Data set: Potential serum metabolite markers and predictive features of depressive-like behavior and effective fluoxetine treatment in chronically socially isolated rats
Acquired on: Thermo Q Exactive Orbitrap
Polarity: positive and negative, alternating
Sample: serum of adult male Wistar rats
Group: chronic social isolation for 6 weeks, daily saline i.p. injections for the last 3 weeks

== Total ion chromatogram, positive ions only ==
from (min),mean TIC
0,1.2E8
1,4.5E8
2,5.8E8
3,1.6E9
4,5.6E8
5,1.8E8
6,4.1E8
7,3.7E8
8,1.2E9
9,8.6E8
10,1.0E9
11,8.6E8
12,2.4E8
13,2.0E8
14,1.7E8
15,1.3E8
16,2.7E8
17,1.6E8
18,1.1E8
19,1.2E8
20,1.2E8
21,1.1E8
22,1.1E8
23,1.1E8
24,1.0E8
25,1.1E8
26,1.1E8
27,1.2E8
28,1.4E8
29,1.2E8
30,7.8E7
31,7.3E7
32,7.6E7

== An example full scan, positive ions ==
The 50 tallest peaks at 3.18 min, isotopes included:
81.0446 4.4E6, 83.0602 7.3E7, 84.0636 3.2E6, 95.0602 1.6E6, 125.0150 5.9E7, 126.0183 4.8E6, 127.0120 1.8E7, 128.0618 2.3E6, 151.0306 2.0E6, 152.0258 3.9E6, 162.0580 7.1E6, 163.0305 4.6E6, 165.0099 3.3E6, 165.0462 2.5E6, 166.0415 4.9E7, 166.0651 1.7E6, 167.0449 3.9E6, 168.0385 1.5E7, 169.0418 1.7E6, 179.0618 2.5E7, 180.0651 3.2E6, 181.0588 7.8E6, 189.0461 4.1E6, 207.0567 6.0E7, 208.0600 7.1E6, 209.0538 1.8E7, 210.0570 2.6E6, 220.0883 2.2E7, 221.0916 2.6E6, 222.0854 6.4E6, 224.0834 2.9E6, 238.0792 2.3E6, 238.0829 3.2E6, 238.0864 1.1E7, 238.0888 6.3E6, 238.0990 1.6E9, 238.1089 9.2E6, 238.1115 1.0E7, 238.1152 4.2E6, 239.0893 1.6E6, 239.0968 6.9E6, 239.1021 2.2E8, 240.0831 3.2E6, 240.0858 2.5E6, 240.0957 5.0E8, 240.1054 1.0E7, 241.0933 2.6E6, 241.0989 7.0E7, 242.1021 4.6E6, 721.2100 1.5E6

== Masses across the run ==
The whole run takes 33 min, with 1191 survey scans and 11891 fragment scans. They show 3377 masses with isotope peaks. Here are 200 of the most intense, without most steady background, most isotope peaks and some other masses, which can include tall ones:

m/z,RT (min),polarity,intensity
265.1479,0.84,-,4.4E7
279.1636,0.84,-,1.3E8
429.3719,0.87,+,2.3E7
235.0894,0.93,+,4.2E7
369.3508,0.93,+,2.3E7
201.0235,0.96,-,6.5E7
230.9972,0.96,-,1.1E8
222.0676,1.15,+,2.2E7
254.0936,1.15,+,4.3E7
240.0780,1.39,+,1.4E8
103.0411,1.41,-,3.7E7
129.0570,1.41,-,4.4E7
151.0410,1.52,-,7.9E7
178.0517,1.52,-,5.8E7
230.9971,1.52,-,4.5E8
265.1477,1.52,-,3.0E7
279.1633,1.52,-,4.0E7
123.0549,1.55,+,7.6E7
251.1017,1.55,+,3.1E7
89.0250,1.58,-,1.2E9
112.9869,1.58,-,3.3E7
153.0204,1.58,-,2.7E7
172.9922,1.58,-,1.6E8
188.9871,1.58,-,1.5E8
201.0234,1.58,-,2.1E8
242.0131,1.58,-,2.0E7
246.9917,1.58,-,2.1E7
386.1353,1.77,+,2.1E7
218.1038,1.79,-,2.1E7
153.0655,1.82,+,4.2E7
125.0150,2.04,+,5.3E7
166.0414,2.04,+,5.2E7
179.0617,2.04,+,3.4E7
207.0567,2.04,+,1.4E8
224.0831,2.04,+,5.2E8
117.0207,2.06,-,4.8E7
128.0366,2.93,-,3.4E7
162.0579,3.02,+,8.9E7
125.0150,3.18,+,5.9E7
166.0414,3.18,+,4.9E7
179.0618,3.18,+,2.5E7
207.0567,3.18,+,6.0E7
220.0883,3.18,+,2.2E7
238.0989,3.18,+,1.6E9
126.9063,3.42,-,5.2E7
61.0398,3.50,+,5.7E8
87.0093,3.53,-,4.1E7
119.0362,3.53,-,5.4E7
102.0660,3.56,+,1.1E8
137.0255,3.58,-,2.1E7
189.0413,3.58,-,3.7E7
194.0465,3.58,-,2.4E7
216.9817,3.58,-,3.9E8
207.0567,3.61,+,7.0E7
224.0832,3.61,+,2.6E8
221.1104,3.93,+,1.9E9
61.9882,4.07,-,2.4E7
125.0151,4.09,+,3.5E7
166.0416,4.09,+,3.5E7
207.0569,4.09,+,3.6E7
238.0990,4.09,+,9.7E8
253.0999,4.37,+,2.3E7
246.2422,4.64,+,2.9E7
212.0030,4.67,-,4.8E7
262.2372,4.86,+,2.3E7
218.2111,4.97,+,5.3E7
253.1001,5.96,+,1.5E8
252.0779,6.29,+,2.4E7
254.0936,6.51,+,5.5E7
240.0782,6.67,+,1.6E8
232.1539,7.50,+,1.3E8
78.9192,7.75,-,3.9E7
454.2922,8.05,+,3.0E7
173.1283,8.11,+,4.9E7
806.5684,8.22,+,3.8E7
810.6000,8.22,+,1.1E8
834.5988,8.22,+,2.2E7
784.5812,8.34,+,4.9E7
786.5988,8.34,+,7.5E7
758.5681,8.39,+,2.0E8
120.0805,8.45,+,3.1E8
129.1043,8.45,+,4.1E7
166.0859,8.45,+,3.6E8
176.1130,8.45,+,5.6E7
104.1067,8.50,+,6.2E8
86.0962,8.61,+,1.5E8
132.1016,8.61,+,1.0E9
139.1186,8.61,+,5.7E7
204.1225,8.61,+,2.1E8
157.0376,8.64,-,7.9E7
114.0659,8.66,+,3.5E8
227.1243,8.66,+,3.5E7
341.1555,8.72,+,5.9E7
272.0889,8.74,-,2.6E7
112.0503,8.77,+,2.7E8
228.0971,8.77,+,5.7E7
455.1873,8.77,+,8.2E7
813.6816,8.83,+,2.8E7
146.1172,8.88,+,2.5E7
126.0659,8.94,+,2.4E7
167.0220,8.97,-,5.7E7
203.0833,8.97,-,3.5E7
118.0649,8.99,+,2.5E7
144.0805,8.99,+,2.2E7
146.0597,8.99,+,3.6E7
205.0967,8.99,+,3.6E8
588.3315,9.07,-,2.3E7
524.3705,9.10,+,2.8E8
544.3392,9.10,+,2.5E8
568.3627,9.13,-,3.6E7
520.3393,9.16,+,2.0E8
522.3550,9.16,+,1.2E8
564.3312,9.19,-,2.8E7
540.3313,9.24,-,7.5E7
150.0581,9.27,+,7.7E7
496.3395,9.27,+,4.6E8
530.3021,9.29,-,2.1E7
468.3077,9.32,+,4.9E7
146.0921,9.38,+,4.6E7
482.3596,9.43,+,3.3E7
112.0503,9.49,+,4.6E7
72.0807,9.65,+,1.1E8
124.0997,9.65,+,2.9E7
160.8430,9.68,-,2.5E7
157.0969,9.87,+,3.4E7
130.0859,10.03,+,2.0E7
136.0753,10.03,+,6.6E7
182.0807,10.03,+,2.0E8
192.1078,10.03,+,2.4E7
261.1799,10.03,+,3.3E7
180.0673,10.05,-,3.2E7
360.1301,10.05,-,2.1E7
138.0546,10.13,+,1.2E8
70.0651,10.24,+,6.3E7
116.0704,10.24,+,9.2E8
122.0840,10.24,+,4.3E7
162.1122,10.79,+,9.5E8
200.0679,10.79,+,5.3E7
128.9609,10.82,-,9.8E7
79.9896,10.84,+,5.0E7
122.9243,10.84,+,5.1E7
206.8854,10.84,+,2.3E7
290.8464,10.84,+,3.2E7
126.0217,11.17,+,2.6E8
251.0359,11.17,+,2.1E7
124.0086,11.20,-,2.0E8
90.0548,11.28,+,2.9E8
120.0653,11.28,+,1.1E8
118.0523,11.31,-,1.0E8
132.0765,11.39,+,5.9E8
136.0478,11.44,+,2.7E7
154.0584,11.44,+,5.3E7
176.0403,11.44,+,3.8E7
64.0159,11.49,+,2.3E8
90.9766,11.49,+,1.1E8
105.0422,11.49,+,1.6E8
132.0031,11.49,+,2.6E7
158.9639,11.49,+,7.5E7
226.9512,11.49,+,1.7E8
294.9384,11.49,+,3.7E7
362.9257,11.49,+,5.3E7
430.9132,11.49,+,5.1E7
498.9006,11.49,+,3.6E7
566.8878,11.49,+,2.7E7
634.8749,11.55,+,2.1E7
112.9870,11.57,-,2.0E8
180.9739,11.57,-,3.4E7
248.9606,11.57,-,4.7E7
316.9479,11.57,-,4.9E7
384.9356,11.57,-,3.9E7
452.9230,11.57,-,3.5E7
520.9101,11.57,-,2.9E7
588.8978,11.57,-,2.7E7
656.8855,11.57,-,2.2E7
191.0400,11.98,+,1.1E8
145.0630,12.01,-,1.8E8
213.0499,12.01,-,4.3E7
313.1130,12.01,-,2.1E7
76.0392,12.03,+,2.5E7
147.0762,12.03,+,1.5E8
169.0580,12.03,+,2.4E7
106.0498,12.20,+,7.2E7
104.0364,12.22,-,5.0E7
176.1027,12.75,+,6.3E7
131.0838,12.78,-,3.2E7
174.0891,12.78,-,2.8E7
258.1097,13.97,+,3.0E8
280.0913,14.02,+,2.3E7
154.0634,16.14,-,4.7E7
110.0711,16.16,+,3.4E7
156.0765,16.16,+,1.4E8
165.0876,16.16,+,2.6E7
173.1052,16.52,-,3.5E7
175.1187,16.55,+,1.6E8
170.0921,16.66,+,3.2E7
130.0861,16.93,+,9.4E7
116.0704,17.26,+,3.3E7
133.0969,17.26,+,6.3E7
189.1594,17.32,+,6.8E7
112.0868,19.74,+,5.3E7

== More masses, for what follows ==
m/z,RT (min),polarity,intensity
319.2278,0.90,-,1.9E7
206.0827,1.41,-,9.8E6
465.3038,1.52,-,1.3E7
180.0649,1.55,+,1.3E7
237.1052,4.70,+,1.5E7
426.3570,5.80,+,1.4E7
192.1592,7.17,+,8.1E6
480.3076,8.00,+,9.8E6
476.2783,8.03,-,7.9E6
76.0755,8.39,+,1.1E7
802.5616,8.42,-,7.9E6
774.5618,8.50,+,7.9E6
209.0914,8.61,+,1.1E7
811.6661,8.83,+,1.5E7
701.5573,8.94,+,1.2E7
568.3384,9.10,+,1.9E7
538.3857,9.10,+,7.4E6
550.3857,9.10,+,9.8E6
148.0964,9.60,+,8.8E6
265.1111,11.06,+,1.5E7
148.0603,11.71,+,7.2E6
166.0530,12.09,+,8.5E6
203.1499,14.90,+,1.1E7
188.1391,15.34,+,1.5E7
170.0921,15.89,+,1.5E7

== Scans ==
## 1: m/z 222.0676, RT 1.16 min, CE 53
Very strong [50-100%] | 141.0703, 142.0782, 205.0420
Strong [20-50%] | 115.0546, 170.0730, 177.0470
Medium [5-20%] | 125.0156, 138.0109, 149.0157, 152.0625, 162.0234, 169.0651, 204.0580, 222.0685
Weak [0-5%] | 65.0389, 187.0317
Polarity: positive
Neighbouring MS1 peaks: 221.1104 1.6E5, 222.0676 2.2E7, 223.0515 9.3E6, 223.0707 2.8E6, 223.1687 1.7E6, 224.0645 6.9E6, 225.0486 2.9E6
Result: [M+H]+ of C12H12ClNO, probably Dehydronorketamine, NC1(c2ccccc2Cl)CCC=CC1=O. Confidence 0.76. Class: Benzene and substituted derivatives.
Fragment ions:
- 222.0685 C12H13ClNO+ (precursor)
- 205.0420 C12H10ClO+ (loss of NH3)
- 204.0580 C12H11ClN+ (loss of H2O)
- 177.0470 C11H10Cl+ (loss of CH3NO)
- 169.0651 C9H12ClN+•
- 162.0234 C10H7Cl+•
- 152.0625 C12H8+•
- 149.0157 C9H6Cl+ (loss of C3H7NO)
- 142.0782 C11H10+•
- 141.0703 C11H9+ (loss of CH4ClNO)
- 138.0109 C7H5ClN+ (loss of C5H8O)
- 125.0156 C7H6Cl+ chlorobenzyl
- 115.0546 C9H7+ (loss of C3H6ClNO)
Structure candidates for C12H12ClNO [M+H]+, most likely first:
- Dehydronorketamine, NC1(c2ccccc2Cl)CCC=CC1=O 0.76
- none of these 0.24

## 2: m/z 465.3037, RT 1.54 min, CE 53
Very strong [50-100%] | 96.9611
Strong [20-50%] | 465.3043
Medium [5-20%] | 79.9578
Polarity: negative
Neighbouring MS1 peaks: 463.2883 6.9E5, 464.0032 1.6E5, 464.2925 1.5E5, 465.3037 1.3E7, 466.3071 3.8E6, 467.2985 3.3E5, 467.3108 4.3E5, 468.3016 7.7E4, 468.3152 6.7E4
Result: Likely cholesterol sulfate, CC(C)CCCC(C)C1CCC2C3CC=C4CC(OS(=O)(=O)O)CCC4(C)C3CCC12C or a close isomer (C27H46O4S, [M-H]-). Confidence 0.84. Class: Steroids and steroid derivatives.
Fragment ions:
- 465.3043 C27H45O4S- (precursor)
- 96.9611 HO4S-
Structure candidates for C27H46O4S [M-H]-, most likely first:
- cholesterol sulfate, CC(C)CCCC(C)C1CCC2C3CC=C4CC(OS(=O)(=O)O)CCC4(C)C3CCC12C 0.26
- none of these 0.74

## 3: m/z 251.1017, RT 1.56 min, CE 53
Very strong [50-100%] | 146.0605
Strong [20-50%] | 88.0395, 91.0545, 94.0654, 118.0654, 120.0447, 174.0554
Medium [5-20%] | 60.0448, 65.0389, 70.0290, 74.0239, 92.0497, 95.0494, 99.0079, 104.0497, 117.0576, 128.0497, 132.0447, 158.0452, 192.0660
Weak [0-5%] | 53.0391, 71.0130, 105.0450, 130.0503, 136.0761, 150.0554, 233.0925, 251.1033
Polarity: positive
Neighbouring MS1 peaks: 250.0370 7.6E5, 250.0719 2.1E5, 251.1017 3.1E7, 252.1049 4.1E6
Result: Level 3: C12H14N2O4 | [M+H]+ | C(=O)(CC(NC(C)=O)C(=O)O)c1ccccc1N or isomer.
Fragment ions:
- 251.1033 C12H15N2O4+ (precursor)
- 233.0925 C12H13N2O3+ (loss of H2O)
- 192.0660 C10H10NO3+ (loss of C2H5NO)
- 174.0554 C10H8NO2+ (loss of C2H7NO2)
- 158.0452 C6H8NO4+ (loss of C6H7N)
- 150.0554 C8H8NO2+ (loss of C4H7NO2)
- 146.0605 C9H8NO+ (loss of C3H7NO3)
- 136.0761 C8H10NO+ (loss of C4H5NO3)
- 132.0447 C8H6NO+ (loss of C4H9NO3)
- 130.0503 C5H8NO3+ (loss of C7H7NO)
- 120.0447 C7H6NO+ (loss of C5H9NO3)
- 104.0497 C7H6N+ (loss of C5H9NO4)
- 99.0079 C4H3O3+ (loss of C8H12N2O)
- 95.0494 C6H7O+ (loss of C6H8N2O3)
- 94.0654 C6H8N+ (loss of C6H7NO4)
- 91.0545 C7H7+ (loss of C5H8N2O4)
- 88.0395 C3H6NO2+ (loss of C9H9NO2)
- 74.0239 C2H4NO2+ (loss of C10H11NO2)
- 70.0290 C3H4NO+ (loss of C9H11NO3)
- 60.0448 C2H6NO+ (loss of C10H9NO3)

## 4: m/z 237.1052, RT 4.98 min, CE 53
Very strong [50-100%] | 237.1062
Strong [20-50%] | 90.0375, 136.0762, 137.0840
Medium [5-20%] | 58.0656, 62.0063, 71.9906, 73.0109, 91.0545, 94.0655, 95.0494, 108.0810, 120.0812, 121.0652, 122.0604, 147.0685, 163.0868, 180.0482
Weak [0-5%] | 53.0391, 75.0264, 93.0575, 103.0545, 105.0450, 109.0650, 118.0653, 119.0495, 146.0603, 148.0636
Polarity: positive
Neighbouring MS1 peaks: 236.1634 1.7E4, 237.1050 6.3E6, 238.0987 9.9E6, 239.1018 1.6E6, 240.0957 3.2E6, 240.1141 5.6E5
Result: [M+H]+ of C12H16N2OS; a weak lead is 4-(5,6-dihydro-4H-1,3-thiazin-2-ylamino)-3,5-dimethylphenol, Cc1cc(O)cc(C)c1NC1=NCCCS1 or something close to it. Confidence 0.52.
Fragment ions:
- 237.1062 C12H17N2OS+ (precursor)
- 180.0482 C9H10NOS+ (loss of C3H7N)
- 163.0868 C9H11N2O+ (loss of C3H6S)
- 147.0685 C9H9NO+•
- 146.0603 C9H8NO+ (loss of C3H9NS)
- 137.0840 C8H11NO+•
- 136.0762 C8H10NO+ (loss of C4H7NS)
- 122.0604 C7H8NO+ (loss of C5H9NS)
- 121.0652 C8H9O+ (loss of C4H8N2S)
- 120.0812 C8H10N+ (loss of C4H7NOS)
- 119.0495 C8H7O+ (loss of C4H10N2S)
- 118.0653 C8H8N+ (loss of C4H9NOS)
- 109.0650 C7H9O+ (loss of C5H8N2S)
- 108.0810 C7H10N+ (loss of C5H7NOS)
- 105.0450 C6H5N2+ (loss of C6H12OS)
- 103.0545 C8H7+ (loss of C4H10N2OS)
- 95.0494 C6H7O+ (loss of C6H10N2S)
- 94.0655 C6H8N+ (loss of C6H9NOS)
- 91.0545 C7H7+ (loss of C5H10N2OS)
- 90.0375 C3H8NS+ (loss of C9H9NO)
- 75.0264 C3H7S+ (loss of C9H10N2O)
- 73.0109 C3H5S+ (loss of C9H12N2O)
- 71.9906 C2H2NS+ (loss of C10H15NO)
- 62.0063 CH4NS+ (loss of C11H13NO)
- 58.0656 C3H8N+ (loss of C9H9NOS)
- 53.0391 C4H5+ (loss of C8H12N2OS)
Structure candidates for C12H16N2OS [M+H]+, most likely first:
- 4-(5,6-dihydro-4H-1,3-thiazin-2-ylamino)-3,5-dimethylphenol, Cc1cc(O)cc(C)c1NC1=NCCCS1 0.41
- 3-(5,6-dihydro-4H-1,3-thiazin-2-ylamino)-2,4-dimethylphenol, Cc1ccc(O)c(C)c1NC1=NCCCS1 0.14
- none of these 0.45

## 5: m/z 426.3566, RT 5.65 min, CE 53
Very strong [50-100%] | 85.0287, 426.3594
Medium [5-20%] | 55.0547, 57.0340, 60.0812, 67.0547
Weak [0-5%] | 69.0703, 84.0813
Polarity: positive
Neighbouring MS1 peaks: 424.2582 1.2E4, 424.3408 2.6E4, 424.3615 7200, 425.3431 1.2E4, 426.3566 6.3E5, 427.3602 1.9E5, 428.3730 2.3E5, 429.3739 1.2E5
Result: [M+H]+ of CAR 18:1, C25H47NO4; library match, given at the level the spectrum supports. The chain is known only by its carbons and double bonds.
Fragment ions:
- 426.3594 C25H48NO4+ (precursor)
- 85.0287 C4H5O2+
- 69.0703 C5H9+
- 67.0547 C5H7+
- 60.0812 C3H10N+
- 57.0340 C3H5O+
- 55.0547 C4H7+

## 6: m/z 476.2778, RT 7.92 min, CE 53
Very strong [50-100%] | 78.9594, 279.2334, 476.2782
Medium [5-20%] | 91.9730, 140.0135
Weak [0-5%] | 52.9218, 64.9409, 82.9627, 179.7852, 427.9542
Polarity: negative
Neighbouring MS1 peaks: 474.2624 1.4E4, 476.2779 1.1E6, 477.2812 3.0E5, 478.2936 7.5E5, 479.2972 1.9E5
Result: LPE 18:2, C23H44NO7P, [M-H]-; lysophosphatidylethanolamine by its class-specific fragments.
Fragment ions:
- 476.2782 C23H43NO7P- (precursor)
- 279.2334 C18H31O2- (loss of C5H12NO5P)
- 78.9594 O3P-

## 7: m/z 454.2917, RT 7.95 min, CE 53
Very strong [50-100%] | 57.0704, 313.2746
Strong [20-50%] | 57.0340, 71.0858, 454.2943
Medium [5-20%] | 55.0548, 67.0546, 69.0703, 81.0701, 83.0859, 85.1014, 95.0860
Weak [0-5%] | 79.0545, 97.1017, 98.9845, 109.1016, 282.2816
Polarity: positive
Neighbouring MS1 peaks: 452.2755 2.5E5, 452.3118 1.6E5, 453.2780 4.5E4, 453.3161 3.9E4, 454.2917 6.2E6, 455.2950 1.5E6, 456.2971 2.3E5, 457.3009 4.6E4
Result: LPE 16:0, C21H44NO7P, [M+H]+; lysophosphatidylethanolamine by its class-specific fragments. The spectrum gives chain length, not branching or attachment site.
Fragment ions:
- 454.2943 C21H45NO7P+ (precursor)
- 313.2746 C19H37O3+ (loss of C2H8NO4P)
- 95.0860 C7H11+
- 85.1014 C6H13+
- 83.0859 C6H11+
- 81.0701 C6H9+
- 71.0858 C5H11+
- 69.0703 C5H9+
- 67.0546 C5H7+
- 57.0704 C4H9+
- 57.0340 C3H5O+
- 55.0548 C4H7+

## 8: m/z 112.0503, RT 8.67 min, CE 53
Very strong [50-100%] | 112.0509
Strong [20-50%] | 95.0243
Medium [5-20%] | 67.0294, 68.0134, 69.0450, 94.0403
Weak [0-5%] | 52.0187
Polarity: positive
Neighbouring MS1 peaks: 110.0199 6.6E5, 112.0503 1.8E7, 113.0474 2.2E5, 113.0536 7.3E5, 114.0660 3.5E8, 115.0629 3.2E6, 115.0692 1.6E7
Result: C4H5N3O, seen as [M+H]+. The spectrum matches Cytosine, Nc1ccnc(=O)[nH]1 (MSI level 2). A positional isomer or stereoisomer could give the same spectrum. (Organoheterocyclic compounds / Diazines).
Fragment ions:
- 112.0509 C4H6N3O+ (precursor)
- 95.0243 C4H3N2O+ (loss of NH3)
- 94.0403 C4H4N3+ (loss of H2O)
- 69.0450 C3H5N2+ (loss of HNCO)
- 68.0134 C3H2NO+ (loss of CH4N2)
- 67.0294 C3H3N2+ (loss of CH3NO)
- 52.0187 C3H2N+ (loss of CH4N2O)

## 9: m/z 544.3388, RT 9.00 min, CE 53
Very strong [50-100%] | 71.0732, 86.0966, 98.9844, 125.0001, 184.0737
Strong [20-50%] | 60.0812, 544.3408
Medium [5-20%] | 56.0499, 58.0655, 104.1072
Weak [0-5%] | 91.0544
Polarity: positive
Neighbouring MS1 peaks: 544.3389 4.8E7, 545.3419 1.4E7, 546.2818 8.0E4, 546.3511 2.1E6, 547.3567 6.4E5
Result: Level 3: LPC 20:4 | C28H50NO7P | [M+H]+. The chain is known only by its carbons and double bonds.
Fragment ions:
- 544.3408 C28H51NO7P+ (precursor)
- 184.0737 C5H15NO4P+
- 125.0001 C2H6O4P+
- 104.1072 C5H14NO+
- 98.9844 H4O4P+
- 86.0966 C5H12N+
- 60.0812 C3H10N+
- 58.0655 C3H8N+
- 56.0499 C3H6N+

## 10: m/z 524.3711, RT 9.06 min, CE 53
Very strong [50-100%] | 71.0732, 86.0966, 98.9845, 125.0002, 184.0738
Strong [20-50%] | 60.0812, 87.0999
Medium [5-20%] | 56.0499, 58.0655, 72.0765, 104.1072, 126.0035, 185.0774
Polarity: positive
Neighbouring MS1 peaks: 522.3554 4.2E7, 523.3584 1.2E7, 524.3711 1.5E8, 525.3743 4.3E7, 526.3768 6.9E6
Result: Fragments are those of a lysophosphatidylcholine. Mass fits LPC 18:0, C26H54NO7P, as [M+H]+.
Fragment ions:
- 184.0738 C5H15NO4P+
- 125.0002 C2H6O4P+
- 104.1072 C5H14NO+
- 98.9845 H4O4P+
- 86.0966 C5H12N+
- 60.0812 C3H10N+
- 58.0655 C3H8N+
- 56.0499 C3H6N+

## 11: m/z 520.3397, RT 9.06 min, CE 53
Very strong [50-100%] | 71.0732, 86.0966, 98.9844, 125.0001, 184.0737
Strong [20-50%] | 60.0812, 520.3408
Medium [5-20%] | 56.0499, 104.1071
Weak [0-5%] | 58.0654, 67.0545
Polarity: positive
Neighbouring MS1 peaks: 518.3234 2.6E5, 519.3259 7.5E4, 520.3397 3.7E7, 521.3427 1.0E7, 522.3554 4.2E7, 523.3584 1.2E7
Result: [M+H]+ of LPC 18:2, C26H50NO7P (rule-based lipid annotation). Double-bond position and branching are not determined.
Fragment ions:
- 520.3408 C26H51NO7P+ (precursor)
- 184.0737 C5H15NO4P+
- 125.0001 C2H6O4P+
- 104.1071 C5H14NO+
- 98.9844 H4O4P+
- 86.0966 C5H12N+
- 67.0545 C5H7+
- 60.0812 C3H10N+
- 58.0654 C3H8N+
- 56.0499 C3H6N+

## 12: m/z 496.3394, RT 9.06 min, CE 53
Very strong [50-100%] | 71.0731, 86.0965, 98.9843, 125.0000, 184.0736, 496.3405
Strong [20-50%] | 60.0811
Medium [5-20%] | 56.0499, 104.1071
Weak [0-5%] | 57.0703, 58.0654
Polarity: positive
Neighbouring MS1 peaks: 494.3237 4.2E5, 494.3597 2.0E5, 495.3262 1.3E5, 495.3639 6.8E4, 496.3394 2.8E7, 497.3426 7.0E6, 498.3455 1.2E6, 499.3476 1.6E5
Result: Level 3: LPC 16:0 | C24H50NO7P | [M+H]+. Branching and the place of the chain on the backbone are not determined.
Fragment ions:
- 496.3405 C24H51NO7P+ (precursor)
- 184.0736 C5H15NO4P+
- 125.0000 C2H6O4P+
- 104.1071 C5H14NO+
- 98.9843 H4O4P+
- 86.0965 C5H12N+
- 60.0811 C3H10N+
- 58.0654 C3H8N+
- 56.0499 C3H6N+

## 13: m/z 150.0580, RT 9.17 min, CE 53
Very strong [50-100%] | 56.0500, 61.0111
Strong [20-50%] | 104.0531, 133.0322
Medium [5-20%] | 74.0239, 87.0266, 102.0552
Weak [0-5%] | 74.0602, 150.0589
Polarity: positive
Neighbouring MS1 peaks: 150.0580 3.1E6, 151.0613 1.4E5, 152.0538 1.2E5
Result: [M+H]+ of Methionine (C5H11NO2S); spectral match. CSCCC(N)C(=O)O Stereochemistry is not determined.
Fragment ions:
- 150.0589 C5H12NO2S+ (precursor)
- 133.0322 C5H9O2S+ (loss of NH3)
- 104.0531 C4H10NS+ (loss of CH2O2)
- 102.0552 C4H8NO2+ (loss of CH4S)
- 87.0266 C4H7S+ (loss of CH5NO2)
- 74.0602 C3H8NO+ (loss of C2H4OS)
- 74.0239 C2H4NO2+ (loss of C3H8S)
- 61.0111 C2H5S+ (loss of C3H7NO2)
- 56.0500 C3H6N+ (loss of C2H6O2S)

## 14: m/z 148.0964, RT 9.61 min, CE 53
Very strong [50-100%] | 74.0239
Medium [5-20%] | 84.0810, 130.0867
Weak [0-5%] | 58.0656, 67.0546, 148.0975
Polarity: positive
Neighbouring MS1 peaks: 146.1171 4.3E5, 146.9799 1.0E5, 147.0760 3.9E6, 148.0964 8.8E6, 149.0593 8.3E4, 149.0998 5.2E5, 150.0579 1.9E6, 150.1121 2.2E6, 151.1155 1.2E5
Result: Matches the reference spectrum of Hydroxyisoleucine. Formula C6H13NO3, ion [M+H]+, structure CC(O)C(C)C(N)C(=O)O.
Fragment ions:
- 148.0975 C6H14NO3+ (precursor)
- 130.0867 C6H12NO2+ (loss of H2O)
- 84.0810 C5H10N+ (loss of CH2O2 + H2O)
- 74.0239 C2H4NO2+ (loss of C4H10O)
- 67.0546 C5H7+
- 58.0656 C3H8N+ (loss of C3H6O3)

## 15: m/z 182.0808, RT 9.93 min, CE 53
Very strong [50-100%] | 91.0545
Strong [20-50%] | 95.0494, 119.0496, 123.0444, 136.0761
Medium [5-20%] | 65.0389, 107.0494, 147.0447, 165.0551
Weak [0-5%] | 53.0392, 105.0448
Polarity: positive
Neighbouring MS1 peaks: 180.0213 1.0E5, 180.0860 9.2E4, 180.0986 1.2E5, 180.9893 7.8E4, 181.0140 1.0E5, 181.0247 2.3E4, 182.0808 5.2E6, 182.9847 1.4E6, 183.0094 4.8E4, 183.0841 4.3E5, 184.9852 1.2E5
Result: Tyrosine, C9H11NO3, [M+H]+, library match (level 2). SMILES c1cc(CC(N)C(=O)O)ccc1O.
Fragment ions:
- 165.0551 C9H9O3+ (loss of NH3)
- 147.0447 C9H7O2+ (loss of H2O + NH3)
- 136.0761 C8H10NO+ tyrosine immonium
- 123.0444 C7H7O2+ (loss of C2H5NO)
- 119.0496 C8H7O+ (loss of CH5NO2)
- 107.0494 C7H7O+ hydroxybenzyl
- 95.0494 C6H7O+ from *c1ccc(O)cc1
- 91.0545 C7H7+ benzyl/tropylium
- 65.0389 C5H5+ (loss of C4H7NO3)

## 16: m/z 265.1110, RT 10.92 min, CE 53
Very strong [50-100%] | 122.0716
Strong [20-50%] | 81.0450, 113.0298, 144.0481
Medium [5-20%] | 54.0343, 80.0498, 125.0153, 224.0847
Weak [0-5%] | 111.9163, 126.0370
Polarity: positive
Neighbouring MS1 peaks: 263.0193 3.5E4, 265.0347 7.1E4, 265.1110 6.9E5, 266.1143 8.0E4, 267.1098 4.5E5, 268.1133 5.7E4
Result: Level 2: Thiamine | C12H17N4OS | [M]+ | Cc1ncc(C[n+]2csc(CCO)c2C)c(=N)[nH]1.
Fragment ions:
- 144.0481 C6H10NOS+ (loss of C6H7N3)
- 126.0370 C6H8NS+ (loss of C6H9N3O)
- 122.0716 C6H8N3+ from *Cc1cnc(C)[nH]c1=N
- 81.0450 C4H5N2+ (loss of C8H12N2OS)
- 80.0498 C5H6N+ (loss of C7H11N3OS)
- 54.0343 C3H4N+

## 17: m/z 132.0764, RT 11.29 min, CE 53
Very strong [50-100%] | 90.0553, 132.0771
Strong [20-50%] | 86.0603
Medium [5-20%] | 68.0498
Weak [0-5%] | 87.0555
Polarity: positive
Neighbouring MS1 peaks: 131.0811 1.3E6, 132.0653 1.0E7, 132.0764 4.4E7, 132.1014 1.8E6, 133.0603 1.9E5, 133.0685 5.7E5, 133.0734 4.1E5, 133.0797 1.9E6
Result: Level 2: Creatine | C4H9N3O2 | [M+H]+ | CN(CC(=O)O)C(=N)N. (Carboxylic acids and derivatives).
Fragment ions:
- 132.0771 C4H10N3O2+ (precursor)
- 90.0553 C3H8NO2+ (loss of CH2N2)
- 87.0555 C3H7N2O+ (loss of CH3NO)

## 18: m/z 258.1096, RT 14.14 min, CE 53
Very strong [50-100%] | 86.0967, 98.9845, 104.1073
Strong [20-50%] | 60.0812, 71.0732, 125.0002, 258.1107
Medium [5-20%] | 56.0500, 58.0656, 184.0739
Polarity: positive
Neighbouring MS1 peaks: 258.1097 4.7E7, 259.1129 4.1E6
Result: Glycero-3-phosphocholine, C8H21NO6P, [M]+, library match (level 2). SMILES C[N+](C)(C)CCOP(=O)(O)OCC(O)CO A positional isomer or stereoisomer could give the same spectrum. (Lipids and lipid-like molecules > Glycerophospholipids).
Fragment ions:
- 258.1107 C8H21NO6P+ (precursor)
- 184.0739 C5H15NO4P+ (loss of C3H6O2)
- 125.0002 C2H6O4P+ (loss of C6H15NO2)
- 104.1073 C5H14NO+ (loss of C3H7O5P)
- 98.9845 H4O4P+ (loss of C8H17NO2)
- 86.0967 C5H12N+ (loss of C3H9O6P)
- 60.0812 C3H10N+ (loss of C5H11O6P)
- 58.0656 C3H8N+
- 56.0500 C3H6N+

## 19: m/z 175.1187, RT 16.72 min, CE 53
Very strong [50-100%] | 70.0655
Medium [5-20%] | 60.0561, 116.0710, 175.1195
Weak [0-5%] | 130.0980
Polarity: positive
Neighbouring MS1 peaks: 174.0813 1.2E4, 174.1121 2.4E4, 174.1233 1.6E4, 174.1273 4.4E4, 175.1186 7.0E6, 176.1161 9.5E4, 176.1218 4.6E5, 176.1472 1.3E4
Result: Neutral formula C6H14N4O2 ([M+H]+); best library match Arginine, SMILES N=C(N)NCCCC(N)C(=O)O. Compound class: Carboxylic acids and derivatives.
Fragment ions:
- 175.1195 C6H15N4O2+ (precursor)
- 130.0980 C5H12N3O+ (loss of CH3NO)
- 116.0710 C5H10NO2+ from *CCCC(N)C(=O)O
- 70.0655 C4H8N+ (loss of C2H7N3O2)

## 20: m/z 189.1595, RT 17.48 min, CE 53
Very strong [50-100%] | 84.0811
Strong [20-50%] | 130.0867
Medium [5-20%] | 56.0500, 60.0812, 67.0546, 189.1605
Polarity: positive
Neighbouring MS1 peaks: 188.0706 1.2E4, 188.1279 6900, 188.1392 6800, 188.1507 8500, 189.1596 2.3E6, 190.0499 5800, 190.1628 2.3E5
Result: Neutral formula C9H20N2O2 ([M+H]+); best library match Nepsilon,nepsilon,nepsilon-trimethyllysine, SMILES C[N+](C)(C)CCCCC(N)C(=O)[O-]. Belongs to Carboxylic acids and derivatives.
Fragment ions:
- 189.1605 C9H21N2O2+ (precursor)
- 130.0867 C6H12NO2+ (loss of C3H9N)
- 84.0811 C5H10N+ (loss of C4H11NO2)
- 67.0546 C5H7+
- 60.0812 C3H10N+ protonated trimethylamine
- 56.0500 C3H6N+ (loss of C6H15NO2)

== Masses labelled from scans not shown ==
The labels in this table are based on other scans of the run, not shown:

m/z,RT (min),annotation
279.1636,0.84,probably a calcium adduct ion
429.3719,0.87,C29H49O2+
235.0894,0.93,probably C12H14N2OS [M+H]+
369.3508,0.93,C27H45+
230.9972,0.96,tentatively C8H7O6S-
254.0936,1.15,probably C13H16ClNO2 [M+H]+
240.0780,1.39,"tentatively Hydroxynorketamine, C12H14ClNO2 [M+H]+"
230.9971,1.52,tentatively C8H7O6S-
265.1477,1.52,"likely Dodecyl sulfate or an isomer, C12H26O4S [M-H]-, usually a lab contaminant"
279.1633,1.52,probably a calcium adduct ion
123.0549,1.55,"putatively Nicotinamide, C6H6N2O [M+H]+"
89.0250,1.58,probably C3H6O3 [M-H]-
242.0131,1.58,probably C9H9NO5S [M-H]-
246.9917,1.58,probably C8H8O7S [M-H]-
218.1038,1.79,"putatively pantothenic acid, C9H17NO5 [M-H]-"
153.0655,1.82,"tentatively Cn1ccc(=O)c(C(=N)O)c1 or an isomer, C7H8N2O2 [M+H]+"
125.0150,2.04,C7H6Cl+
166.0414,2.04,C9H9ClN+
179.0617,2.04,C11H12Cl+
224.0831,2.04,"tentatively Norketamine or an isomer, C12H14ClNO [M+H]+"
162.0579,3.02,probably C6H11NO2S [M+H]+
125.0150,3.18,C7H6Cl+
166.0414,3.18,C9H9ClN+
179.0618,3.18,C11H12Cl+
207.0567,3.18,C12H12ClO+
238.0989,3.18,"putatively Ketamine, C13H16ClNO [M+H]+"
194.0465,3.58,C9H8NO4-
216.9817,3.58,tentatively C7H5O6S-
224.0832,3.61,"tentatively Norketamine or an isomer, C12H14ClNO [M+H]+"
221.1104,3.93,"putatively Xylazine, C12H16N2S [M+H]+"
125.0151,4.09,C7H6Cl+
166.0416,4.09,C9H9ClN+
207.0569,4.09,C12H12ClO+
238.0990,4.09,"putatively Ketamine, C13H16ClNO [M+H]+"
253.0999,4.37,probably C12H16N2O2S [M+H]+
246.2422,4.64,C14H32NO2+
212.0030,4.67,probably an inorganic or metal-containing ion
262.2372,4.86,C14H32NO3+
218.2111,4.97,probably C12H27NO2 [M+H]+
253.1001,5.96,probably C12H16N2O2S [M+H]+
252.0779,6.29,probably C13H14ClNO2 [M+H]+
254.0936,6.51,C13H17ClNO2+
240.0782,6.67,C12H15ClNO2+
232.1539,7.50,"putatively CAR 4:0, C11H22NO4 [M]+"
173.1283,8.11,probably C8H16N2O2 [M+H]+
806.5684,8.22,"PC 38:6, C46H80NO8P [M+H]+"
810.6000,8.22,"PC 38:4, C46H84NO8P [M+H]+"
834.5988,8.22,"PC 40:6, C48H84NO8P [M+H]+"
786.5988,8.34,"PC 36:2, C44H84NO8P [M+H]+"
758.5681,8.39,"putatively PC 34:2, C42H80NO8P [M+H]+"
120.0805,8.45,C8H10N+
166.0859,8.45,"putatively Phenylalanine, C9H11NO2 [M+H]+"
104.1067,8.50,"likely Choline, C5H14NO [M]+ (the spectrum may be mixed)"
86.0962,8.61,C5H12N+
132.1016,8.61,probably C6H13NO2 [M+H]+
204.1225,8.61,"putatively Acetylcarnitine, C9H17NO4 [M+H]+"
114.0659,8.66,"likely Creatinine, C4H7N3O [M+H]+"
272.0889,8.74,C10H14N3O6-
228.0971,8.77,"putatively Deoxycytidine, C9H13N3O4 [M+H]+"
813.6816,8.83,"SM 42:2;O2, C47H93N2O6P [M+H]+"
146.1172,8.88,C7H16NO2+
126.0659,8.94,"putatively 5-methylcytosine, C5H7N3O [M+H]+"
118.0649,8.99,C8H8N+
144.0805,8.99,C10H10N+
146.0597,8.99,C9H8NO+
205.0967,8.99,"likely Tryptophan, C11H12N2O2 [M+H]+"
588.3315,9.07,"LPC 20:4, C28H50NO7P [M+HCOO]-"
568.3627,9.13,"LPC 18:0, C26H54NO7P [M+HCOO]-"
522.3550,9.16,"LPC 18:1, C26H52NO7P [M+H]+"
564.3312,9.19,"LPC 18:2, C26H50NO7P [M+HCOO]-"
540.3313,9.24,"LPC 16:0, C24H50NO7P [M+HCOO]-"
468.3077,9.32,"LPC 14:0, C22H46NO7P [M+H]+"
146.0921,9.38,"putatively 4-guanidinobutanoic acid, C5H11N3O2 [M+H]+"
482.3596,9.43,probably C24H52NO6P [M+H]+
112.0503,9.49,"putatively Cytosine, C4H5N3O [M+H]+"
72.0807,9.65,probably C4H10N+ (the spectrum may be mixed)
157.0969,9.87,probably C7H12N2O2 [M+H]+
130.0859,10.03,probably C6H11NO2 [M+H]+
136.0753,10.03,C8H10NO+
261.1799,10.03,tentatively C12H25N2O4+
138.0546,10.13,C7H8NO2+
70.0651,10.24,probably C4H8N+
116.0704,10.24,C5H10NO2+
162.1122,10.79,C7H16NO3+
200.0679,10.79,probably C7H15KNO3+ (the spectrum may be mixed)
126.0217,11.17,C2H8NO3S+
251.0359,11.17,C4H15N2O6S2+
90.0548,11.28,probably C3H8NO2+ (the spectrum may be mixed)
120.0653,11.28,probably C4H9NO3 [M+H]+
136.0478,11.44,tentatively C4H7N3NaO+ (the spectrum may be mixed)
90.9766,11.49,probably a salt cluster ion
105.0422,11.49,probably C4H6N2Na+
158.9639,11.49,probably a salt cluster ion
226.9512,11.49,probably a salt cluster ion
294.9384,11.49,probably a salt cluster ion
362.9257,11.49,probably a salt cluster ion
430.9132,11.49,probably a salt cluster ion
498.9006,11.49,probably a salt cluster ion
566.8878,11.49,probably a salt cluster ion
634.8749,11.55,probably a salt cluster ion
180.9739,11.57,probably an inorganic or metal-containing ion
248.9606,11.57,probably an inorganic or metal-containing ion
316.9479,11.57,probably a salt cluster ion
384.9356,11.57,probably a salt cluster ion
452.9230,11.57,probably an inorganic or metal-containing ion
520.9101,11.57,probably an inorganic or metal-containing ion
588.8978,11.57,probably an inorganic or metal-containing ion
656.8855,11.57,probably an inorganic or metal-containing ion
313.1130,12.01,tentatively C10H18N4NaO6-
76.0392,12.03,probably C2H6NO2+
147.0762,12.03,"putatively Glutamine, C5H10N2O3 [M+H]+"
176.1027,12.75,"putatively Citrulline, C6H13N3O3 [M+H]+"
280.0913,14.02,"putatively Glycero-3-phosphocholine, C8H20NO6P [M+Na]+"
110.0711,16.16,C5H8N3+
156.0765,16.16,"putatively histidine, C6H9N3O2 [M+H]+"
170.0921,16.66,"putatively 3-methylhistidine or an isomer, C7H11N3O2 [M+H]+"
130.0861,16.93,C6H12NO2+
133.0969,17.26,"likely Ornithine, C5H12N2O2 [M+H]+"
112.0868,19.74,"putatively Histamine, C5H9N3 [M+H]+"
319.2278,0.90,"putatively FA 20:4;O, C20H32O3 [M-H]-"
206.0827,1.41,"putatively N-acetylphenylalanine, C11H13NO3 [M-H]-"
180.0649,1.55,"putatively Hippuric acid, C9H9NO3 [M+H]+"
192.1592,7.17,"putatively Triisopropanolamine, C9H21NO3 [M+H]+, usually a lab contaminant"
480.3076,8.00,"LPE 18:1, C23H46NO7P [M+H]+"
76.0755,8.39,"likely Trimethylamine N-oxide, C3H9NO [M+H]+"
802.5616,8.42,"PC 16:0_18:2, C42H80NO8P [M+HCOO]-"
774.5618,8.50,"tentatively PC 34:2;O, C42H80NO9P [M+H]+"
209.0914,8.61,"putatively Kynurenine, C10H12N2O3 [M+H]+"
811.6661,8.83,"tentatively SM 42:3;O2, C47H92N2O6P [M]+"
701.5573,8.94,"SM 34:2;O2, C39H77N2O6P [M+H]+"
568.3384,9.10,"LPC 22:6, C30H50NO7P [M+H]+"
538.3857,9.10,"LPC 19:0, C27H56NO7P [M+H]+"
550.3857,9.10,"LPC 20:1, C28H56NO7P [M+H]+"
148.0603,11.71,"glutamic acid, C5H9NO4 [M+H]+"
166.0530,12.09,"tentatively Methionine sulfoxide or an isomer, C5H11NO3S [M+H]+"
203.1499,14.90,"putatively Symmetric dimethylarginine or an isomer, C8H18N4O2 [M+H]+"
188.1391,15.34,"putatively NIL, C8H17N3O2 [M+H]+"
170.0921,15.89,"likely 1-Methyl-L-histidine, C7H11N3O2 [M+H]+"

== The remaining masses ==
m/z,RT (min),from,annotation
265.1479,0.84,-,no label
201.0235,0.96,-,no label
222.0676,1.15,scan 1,"likely Dehydronorketamine, C12H12ClNO [M+H]+"
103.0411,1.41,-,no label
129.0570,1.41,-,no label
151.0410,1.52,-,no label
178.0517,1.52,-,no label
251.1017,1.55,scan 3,"tentatively CC(=O)NC(CC(=O)c1ccccc1N)C(=O)O or an isomer, C12H14N2O4 [M+H]+"
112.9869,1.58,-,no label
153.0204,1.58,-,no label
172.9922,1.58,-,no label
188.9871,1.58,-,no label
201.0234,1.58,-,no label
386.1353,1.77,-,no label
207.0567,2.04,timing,probably [M+H-NH3]+ of the molecule that gives 224.0831 (tentatively Norketamine or an isomer)
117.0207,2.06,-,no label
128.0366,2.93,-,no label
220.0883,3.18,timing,probably [M+H-H2O]+ of the molecule that gives 238.0989 (putatively Ketamine)
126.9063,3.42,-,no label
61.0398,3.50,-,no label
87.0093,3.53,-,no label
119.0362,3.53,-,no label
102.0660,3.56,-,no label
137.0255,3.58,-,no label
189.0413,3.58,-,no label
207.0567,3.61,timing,probably [M+H-NH3]+ of the molecule that gives 224.0832 (tentatively Norketamine or an isomer)
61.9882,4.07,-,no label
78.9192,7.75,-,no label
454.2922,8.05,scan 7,"LPE 16:0, C21H44NO7P [M+H]+"
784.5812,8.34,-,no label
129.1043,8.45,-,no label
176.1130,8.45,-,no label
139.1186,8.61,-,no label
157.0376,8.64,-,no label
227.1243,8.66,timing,probably [2M+H]+ of the molecule that gives 114.0659 (likely Creatinine)
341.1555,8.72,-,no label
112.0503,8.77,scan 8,"putatively Cytosine, C4H5N3O [M+H]+"
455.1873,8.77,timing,probably [2M+H]+ of the molecule that gives 228.0971 (putatively Deoxycytidine)
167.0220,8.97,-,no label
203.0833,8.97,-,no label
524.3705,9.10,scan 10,"LPC 18:0, C26H54NO7P [M+H]+"
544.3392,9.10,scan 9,"LPC 20:4, C28H50NO7P [M+H]+"
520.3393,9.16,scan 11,"LPC 18:2, C26H50NO7P [M+H]+"
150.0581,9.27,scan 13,"putatively Methionine, C5H11NO2S [M+H]+"
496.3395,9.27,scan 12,"LPC 16:0, C24H50NO7P [M+H]+"
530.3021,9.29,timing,probably [M+Cl]- of the molecule that gives 540.3313 (LPC 16:0)
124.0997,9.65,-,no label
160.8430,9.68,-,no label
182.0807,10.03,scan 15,"putatively Tyrosine, C9H11NO3 [M+H]+"
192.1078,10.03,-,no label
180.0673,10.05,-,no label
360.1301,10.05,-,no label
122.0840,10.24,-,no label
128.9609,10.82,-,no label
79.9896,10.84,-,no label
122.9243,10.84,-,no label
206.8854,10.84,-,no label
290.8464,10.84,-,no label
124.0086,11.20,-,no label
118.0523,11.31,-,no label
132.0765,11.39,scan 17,"putatively Creatine, C4H9N3O2 [M+H]+"
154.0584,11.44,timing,probably [M+Na]+ of the molecule that gives 132.0765 (putatively Creatine)
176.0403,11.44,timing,probably [M+2Na-H]+ of the molecule that gives 132.0765 (putatively Creatine)
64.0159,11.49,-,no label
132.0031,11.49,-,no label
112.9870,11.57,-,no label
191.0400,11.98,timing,probably [M+2Na-H]+ of the molecule that gives 147.0762 (putatively Glutamine)
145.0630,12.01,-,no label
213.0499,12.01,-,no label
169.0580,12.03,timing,probably [M+Na]+ of the molecule that gives 147.0762 (putatively Glutamine)
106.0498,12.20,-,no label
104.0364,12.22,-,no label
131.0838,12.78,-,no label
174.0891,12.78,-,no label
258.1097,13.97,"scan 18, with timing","putatively Glycero-3-phosphocholine, C8H21NO6P [M]+, though it may just be [M+H]+ of the molecule that gives 280.0913 (putatively Glycero-3-phosphocholine)"
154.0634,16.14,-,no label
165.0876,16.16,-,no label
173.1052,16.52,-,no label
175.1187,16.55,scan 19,"putatively Arginine, C6H14N4O2 [M+H]+"
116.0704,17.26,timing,probably [M+H-NH3]+ of the molecule that gives 133.0969 (likely Ornithine)
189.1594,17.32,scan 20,"putatively Nepsilon,nepsilon,nepsilon-trimethyllysine, C9H20N2O2 [M+H]+"
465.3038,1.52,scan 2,"likely cholesterol sulfate or an isomer, C27H46O4S [M-H]-"
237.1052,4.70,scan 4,"tentatively 4-(5,6-dihydro-4H-1,3-thiazin-2-ylamino)-3,5-dimethylphenol or an isomer, C12H16N2OS [M+H]+"
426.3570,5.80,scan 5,"putatively CAR 18:1, C25H47NO4 [M+H]+"
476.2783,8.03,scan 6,"LPE 18:2, C23H44NO7P [M-H]-"
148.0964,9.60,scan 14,"putatively Hydroxyisoleucine, C6H13NO3 [M+H]+"
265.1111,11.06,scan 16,"putatively Thiamine, C12H17N4OS [M]+"

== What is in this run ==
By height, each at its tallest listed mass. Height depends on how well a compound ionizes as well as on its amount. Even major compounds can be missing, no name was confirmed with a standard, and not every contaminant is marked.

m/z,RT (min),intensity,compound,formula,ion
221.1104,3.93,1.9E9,putatively Xylazine,C12H16N2S,[M+H]+
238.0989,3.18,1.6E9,putatively Ketamine,C13H16ClNO,[M+H]+
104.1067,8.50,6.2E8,likely Choline (the spectrum may be mixed),C5H14NO,[M]+
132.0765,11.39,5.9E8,putatively Creatine,C4H9N3O2,[M+H]+
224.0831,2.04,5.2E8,tentatively Norketamine or an isomer,C12H14ClNO,[M+H]+
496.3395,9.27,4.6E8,LPC 16:0,C24H50NO7P,[M+H]+
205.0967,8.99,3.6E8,likely Tryptophan,C11H12N2O2,[M+H]+
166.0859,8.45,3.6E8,putatively Phenylalanine,C9H11NO2,[M+H]+
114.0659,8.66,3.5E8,likely Creatinine,C4H7N3O,[M+H]+
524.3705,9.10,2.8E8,LPC 18:0,C26H54NO7P,[M+H]+
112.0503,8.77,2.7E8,putatively Cytosine,C4H5N3O,[M+H]+
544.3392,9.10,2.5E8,LPC 20:4,C28H50NO7P,[M+H]+
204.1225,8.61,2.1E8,putatively Acetylcarnitine,C9H17NO4,[M+H]+
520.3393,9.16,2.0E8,LPC 18:2,C26H50NO7P,[M+H]+
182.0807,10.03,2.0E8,putatively Tyrosine,C9H11NO3,[M+H]+
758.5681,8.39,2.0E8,putatively PC 34:2,C42H80NO8P,[M+H]+
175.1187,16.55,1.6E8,putatively Arginine,C6H14N4O2,[M+H]+
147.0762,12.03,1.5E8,putatively Glutamine,C5H10N2O3,[M+H]+
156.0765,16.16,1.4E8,putatively histidine,C6H9N3O2,[M+H]+
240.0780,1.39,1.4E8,tentatively Hydroxynorketamine,C12H14ClNO2,[M+H]+
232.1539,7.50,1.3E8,putatively CAR 4:0,C11H22NO4,[M]+
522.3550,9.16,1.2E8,LPC 18:1,C26H52NO7P,[M+H]+
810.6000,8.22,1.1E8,PC 38:4,C46H84NO8P,[M+H]+
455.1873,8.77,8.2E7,putatively Deoxycytidine,C9H13N3O4,probably [2M+H]+
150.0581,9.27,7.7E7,putatively Methionine,C5H11NO2S,[M+H]+
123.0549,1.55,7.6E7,putatively Nicotinamide,C6H6N2O,[M+H]+
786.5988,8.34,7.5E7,PC 36:2,C44H84NO8P,[M+H]+
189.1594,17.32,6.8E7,"putatively Nepsilon,nepsilon,nepsilon-trimethyllysine",C9H20N2O2,[M+H]+
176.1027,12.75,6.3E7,putatively Citrulline,C6H13N3O3,[M+H]+
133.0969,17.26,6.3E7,likely Ornithine,C5H12N2O2,[M+H]+
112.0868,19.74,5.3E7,putatively Histamine,C5H9N3,[M+H]+
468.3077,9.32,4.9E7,LPC 14:0,C22H46NO7P,[M+H]+
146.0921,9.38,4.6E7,putatively 4-guanidinobutanoic acid,C5H11N3O2,[M+H]+
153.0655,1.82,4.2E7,tentatively Cn1ccc(=O)c(C(=N)O)c1 or an isomer,C7H8N2O2,[M+H]+
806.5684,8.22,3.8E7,PC 38:6,C46H80NO8P,[M+H]+
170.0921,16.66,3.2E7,putatively 3-methylhistidine or an isomer,C7H11N3O2,[M+H]+
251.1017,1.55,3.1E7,tentatively CC(=O)NC(CC(=O)c1ccccc1N)C(=O)O or an isomer,C12H14N2O4,[M+H]+
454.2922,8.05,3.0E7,LPE 16:0,C21H44NO7P,[M+H]+
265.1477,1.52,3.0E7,"likely Dodecyl sulfate or an isomer, usually a lab contaminant",C12H26O4S,[M-H]-
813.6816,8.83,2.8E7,SM 42:2;O2,C47H93N2O6P,[M+H]+
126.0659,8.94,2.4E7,putatively 5-methylcytosine,C5H7N3O,[M+H]+
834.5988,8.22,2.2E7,PC 40:6,C48H84NO8P,[M+H]+
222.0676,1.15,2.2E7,likely Dehydronorketamine,C12H12ClNO,[M+H]+
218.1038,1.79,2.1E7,putatively pantothenic acid,C9H17NO5,[M-H]-
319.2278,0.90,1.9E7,putatively FA 20:4;O,C20H32O3,[M-H]-
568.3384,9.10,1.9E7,LPC 22:6,C30H50NO7P,[M+H]+
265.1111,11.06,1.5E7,putatively Thiamine,C12H17N4OS,[M]+
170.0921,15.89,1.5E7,likely 1-Methyl-L-histidine,C7H11N3O2,[M+H]+
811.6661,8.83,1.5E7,tentatively SM 42:3;O2,C47H92N2O6P,[M]+
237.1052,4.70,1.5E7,"tentatively 4-(5,6-dihydro-4H-1,3-thiazin-2-ylamino)-3,5-dimethylphenol or an isomer",C12H16N2OS,[M+H]+
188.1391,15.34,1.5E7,putatively NIL,C8H17N3O2,[M+H]+
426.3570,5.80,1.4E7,putatively CAR 18:1,C25H47NO4,[M+H]+
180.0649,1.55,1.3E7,putatively Hippuric acid,C9H9NO3,[M+H]+
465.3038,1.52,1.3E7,likely cholesterol sulfate or an isomer,C27H46O4S,[M-H]-
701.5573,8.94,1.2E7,SM 34:2;O2,C39H77N2O6P,[M+H]+
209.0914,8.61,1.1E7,putatively Kynurenine,C10H12N2O3,[M+H]+
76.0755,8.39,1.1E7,likely Trimethylamine N-oxide,C3H9NO,[M+H]+
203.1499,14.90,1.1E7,putatively Symmetric dimethylarginine or an isomer,C8H18N4O2,[M+H]+
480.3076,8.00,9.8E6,LPE 18:1,C23H46NO7P,[M+H]+
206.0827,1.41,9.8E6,putatively N-acetylphenylalanine,C11H13NO3,[M-H]-
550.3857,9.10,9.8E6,LPC 20:1,C28H56NO7P,[M+H]+
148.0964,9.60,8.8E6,putatively Hydroxyisoleucine,C6H13NO3,[M+H]+
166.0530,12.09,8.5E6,tentatively Methionine sulfoxide or an isomer,C5H11NO3S,[M+H]+
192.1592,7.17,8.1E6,"putatively Triisopropanolamine, usually a lab contaminant",C9H21NO3,[M+H]+
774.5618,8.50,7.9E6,tentatively PC 34:2;O,C42H80NO9P,[M+H]+
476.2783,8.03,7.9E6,LPE 18:2,C23H44NO7P,[M-H]-
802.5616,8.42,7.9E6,PC 16:0_18:2,C42H80NO8P,[M+HCOO]-
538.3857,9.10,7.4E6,LPC 19:0,C27H56NO7P,[M+H]+
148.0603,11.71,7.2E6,glutamic acid,C5H9NO4,[M+H]+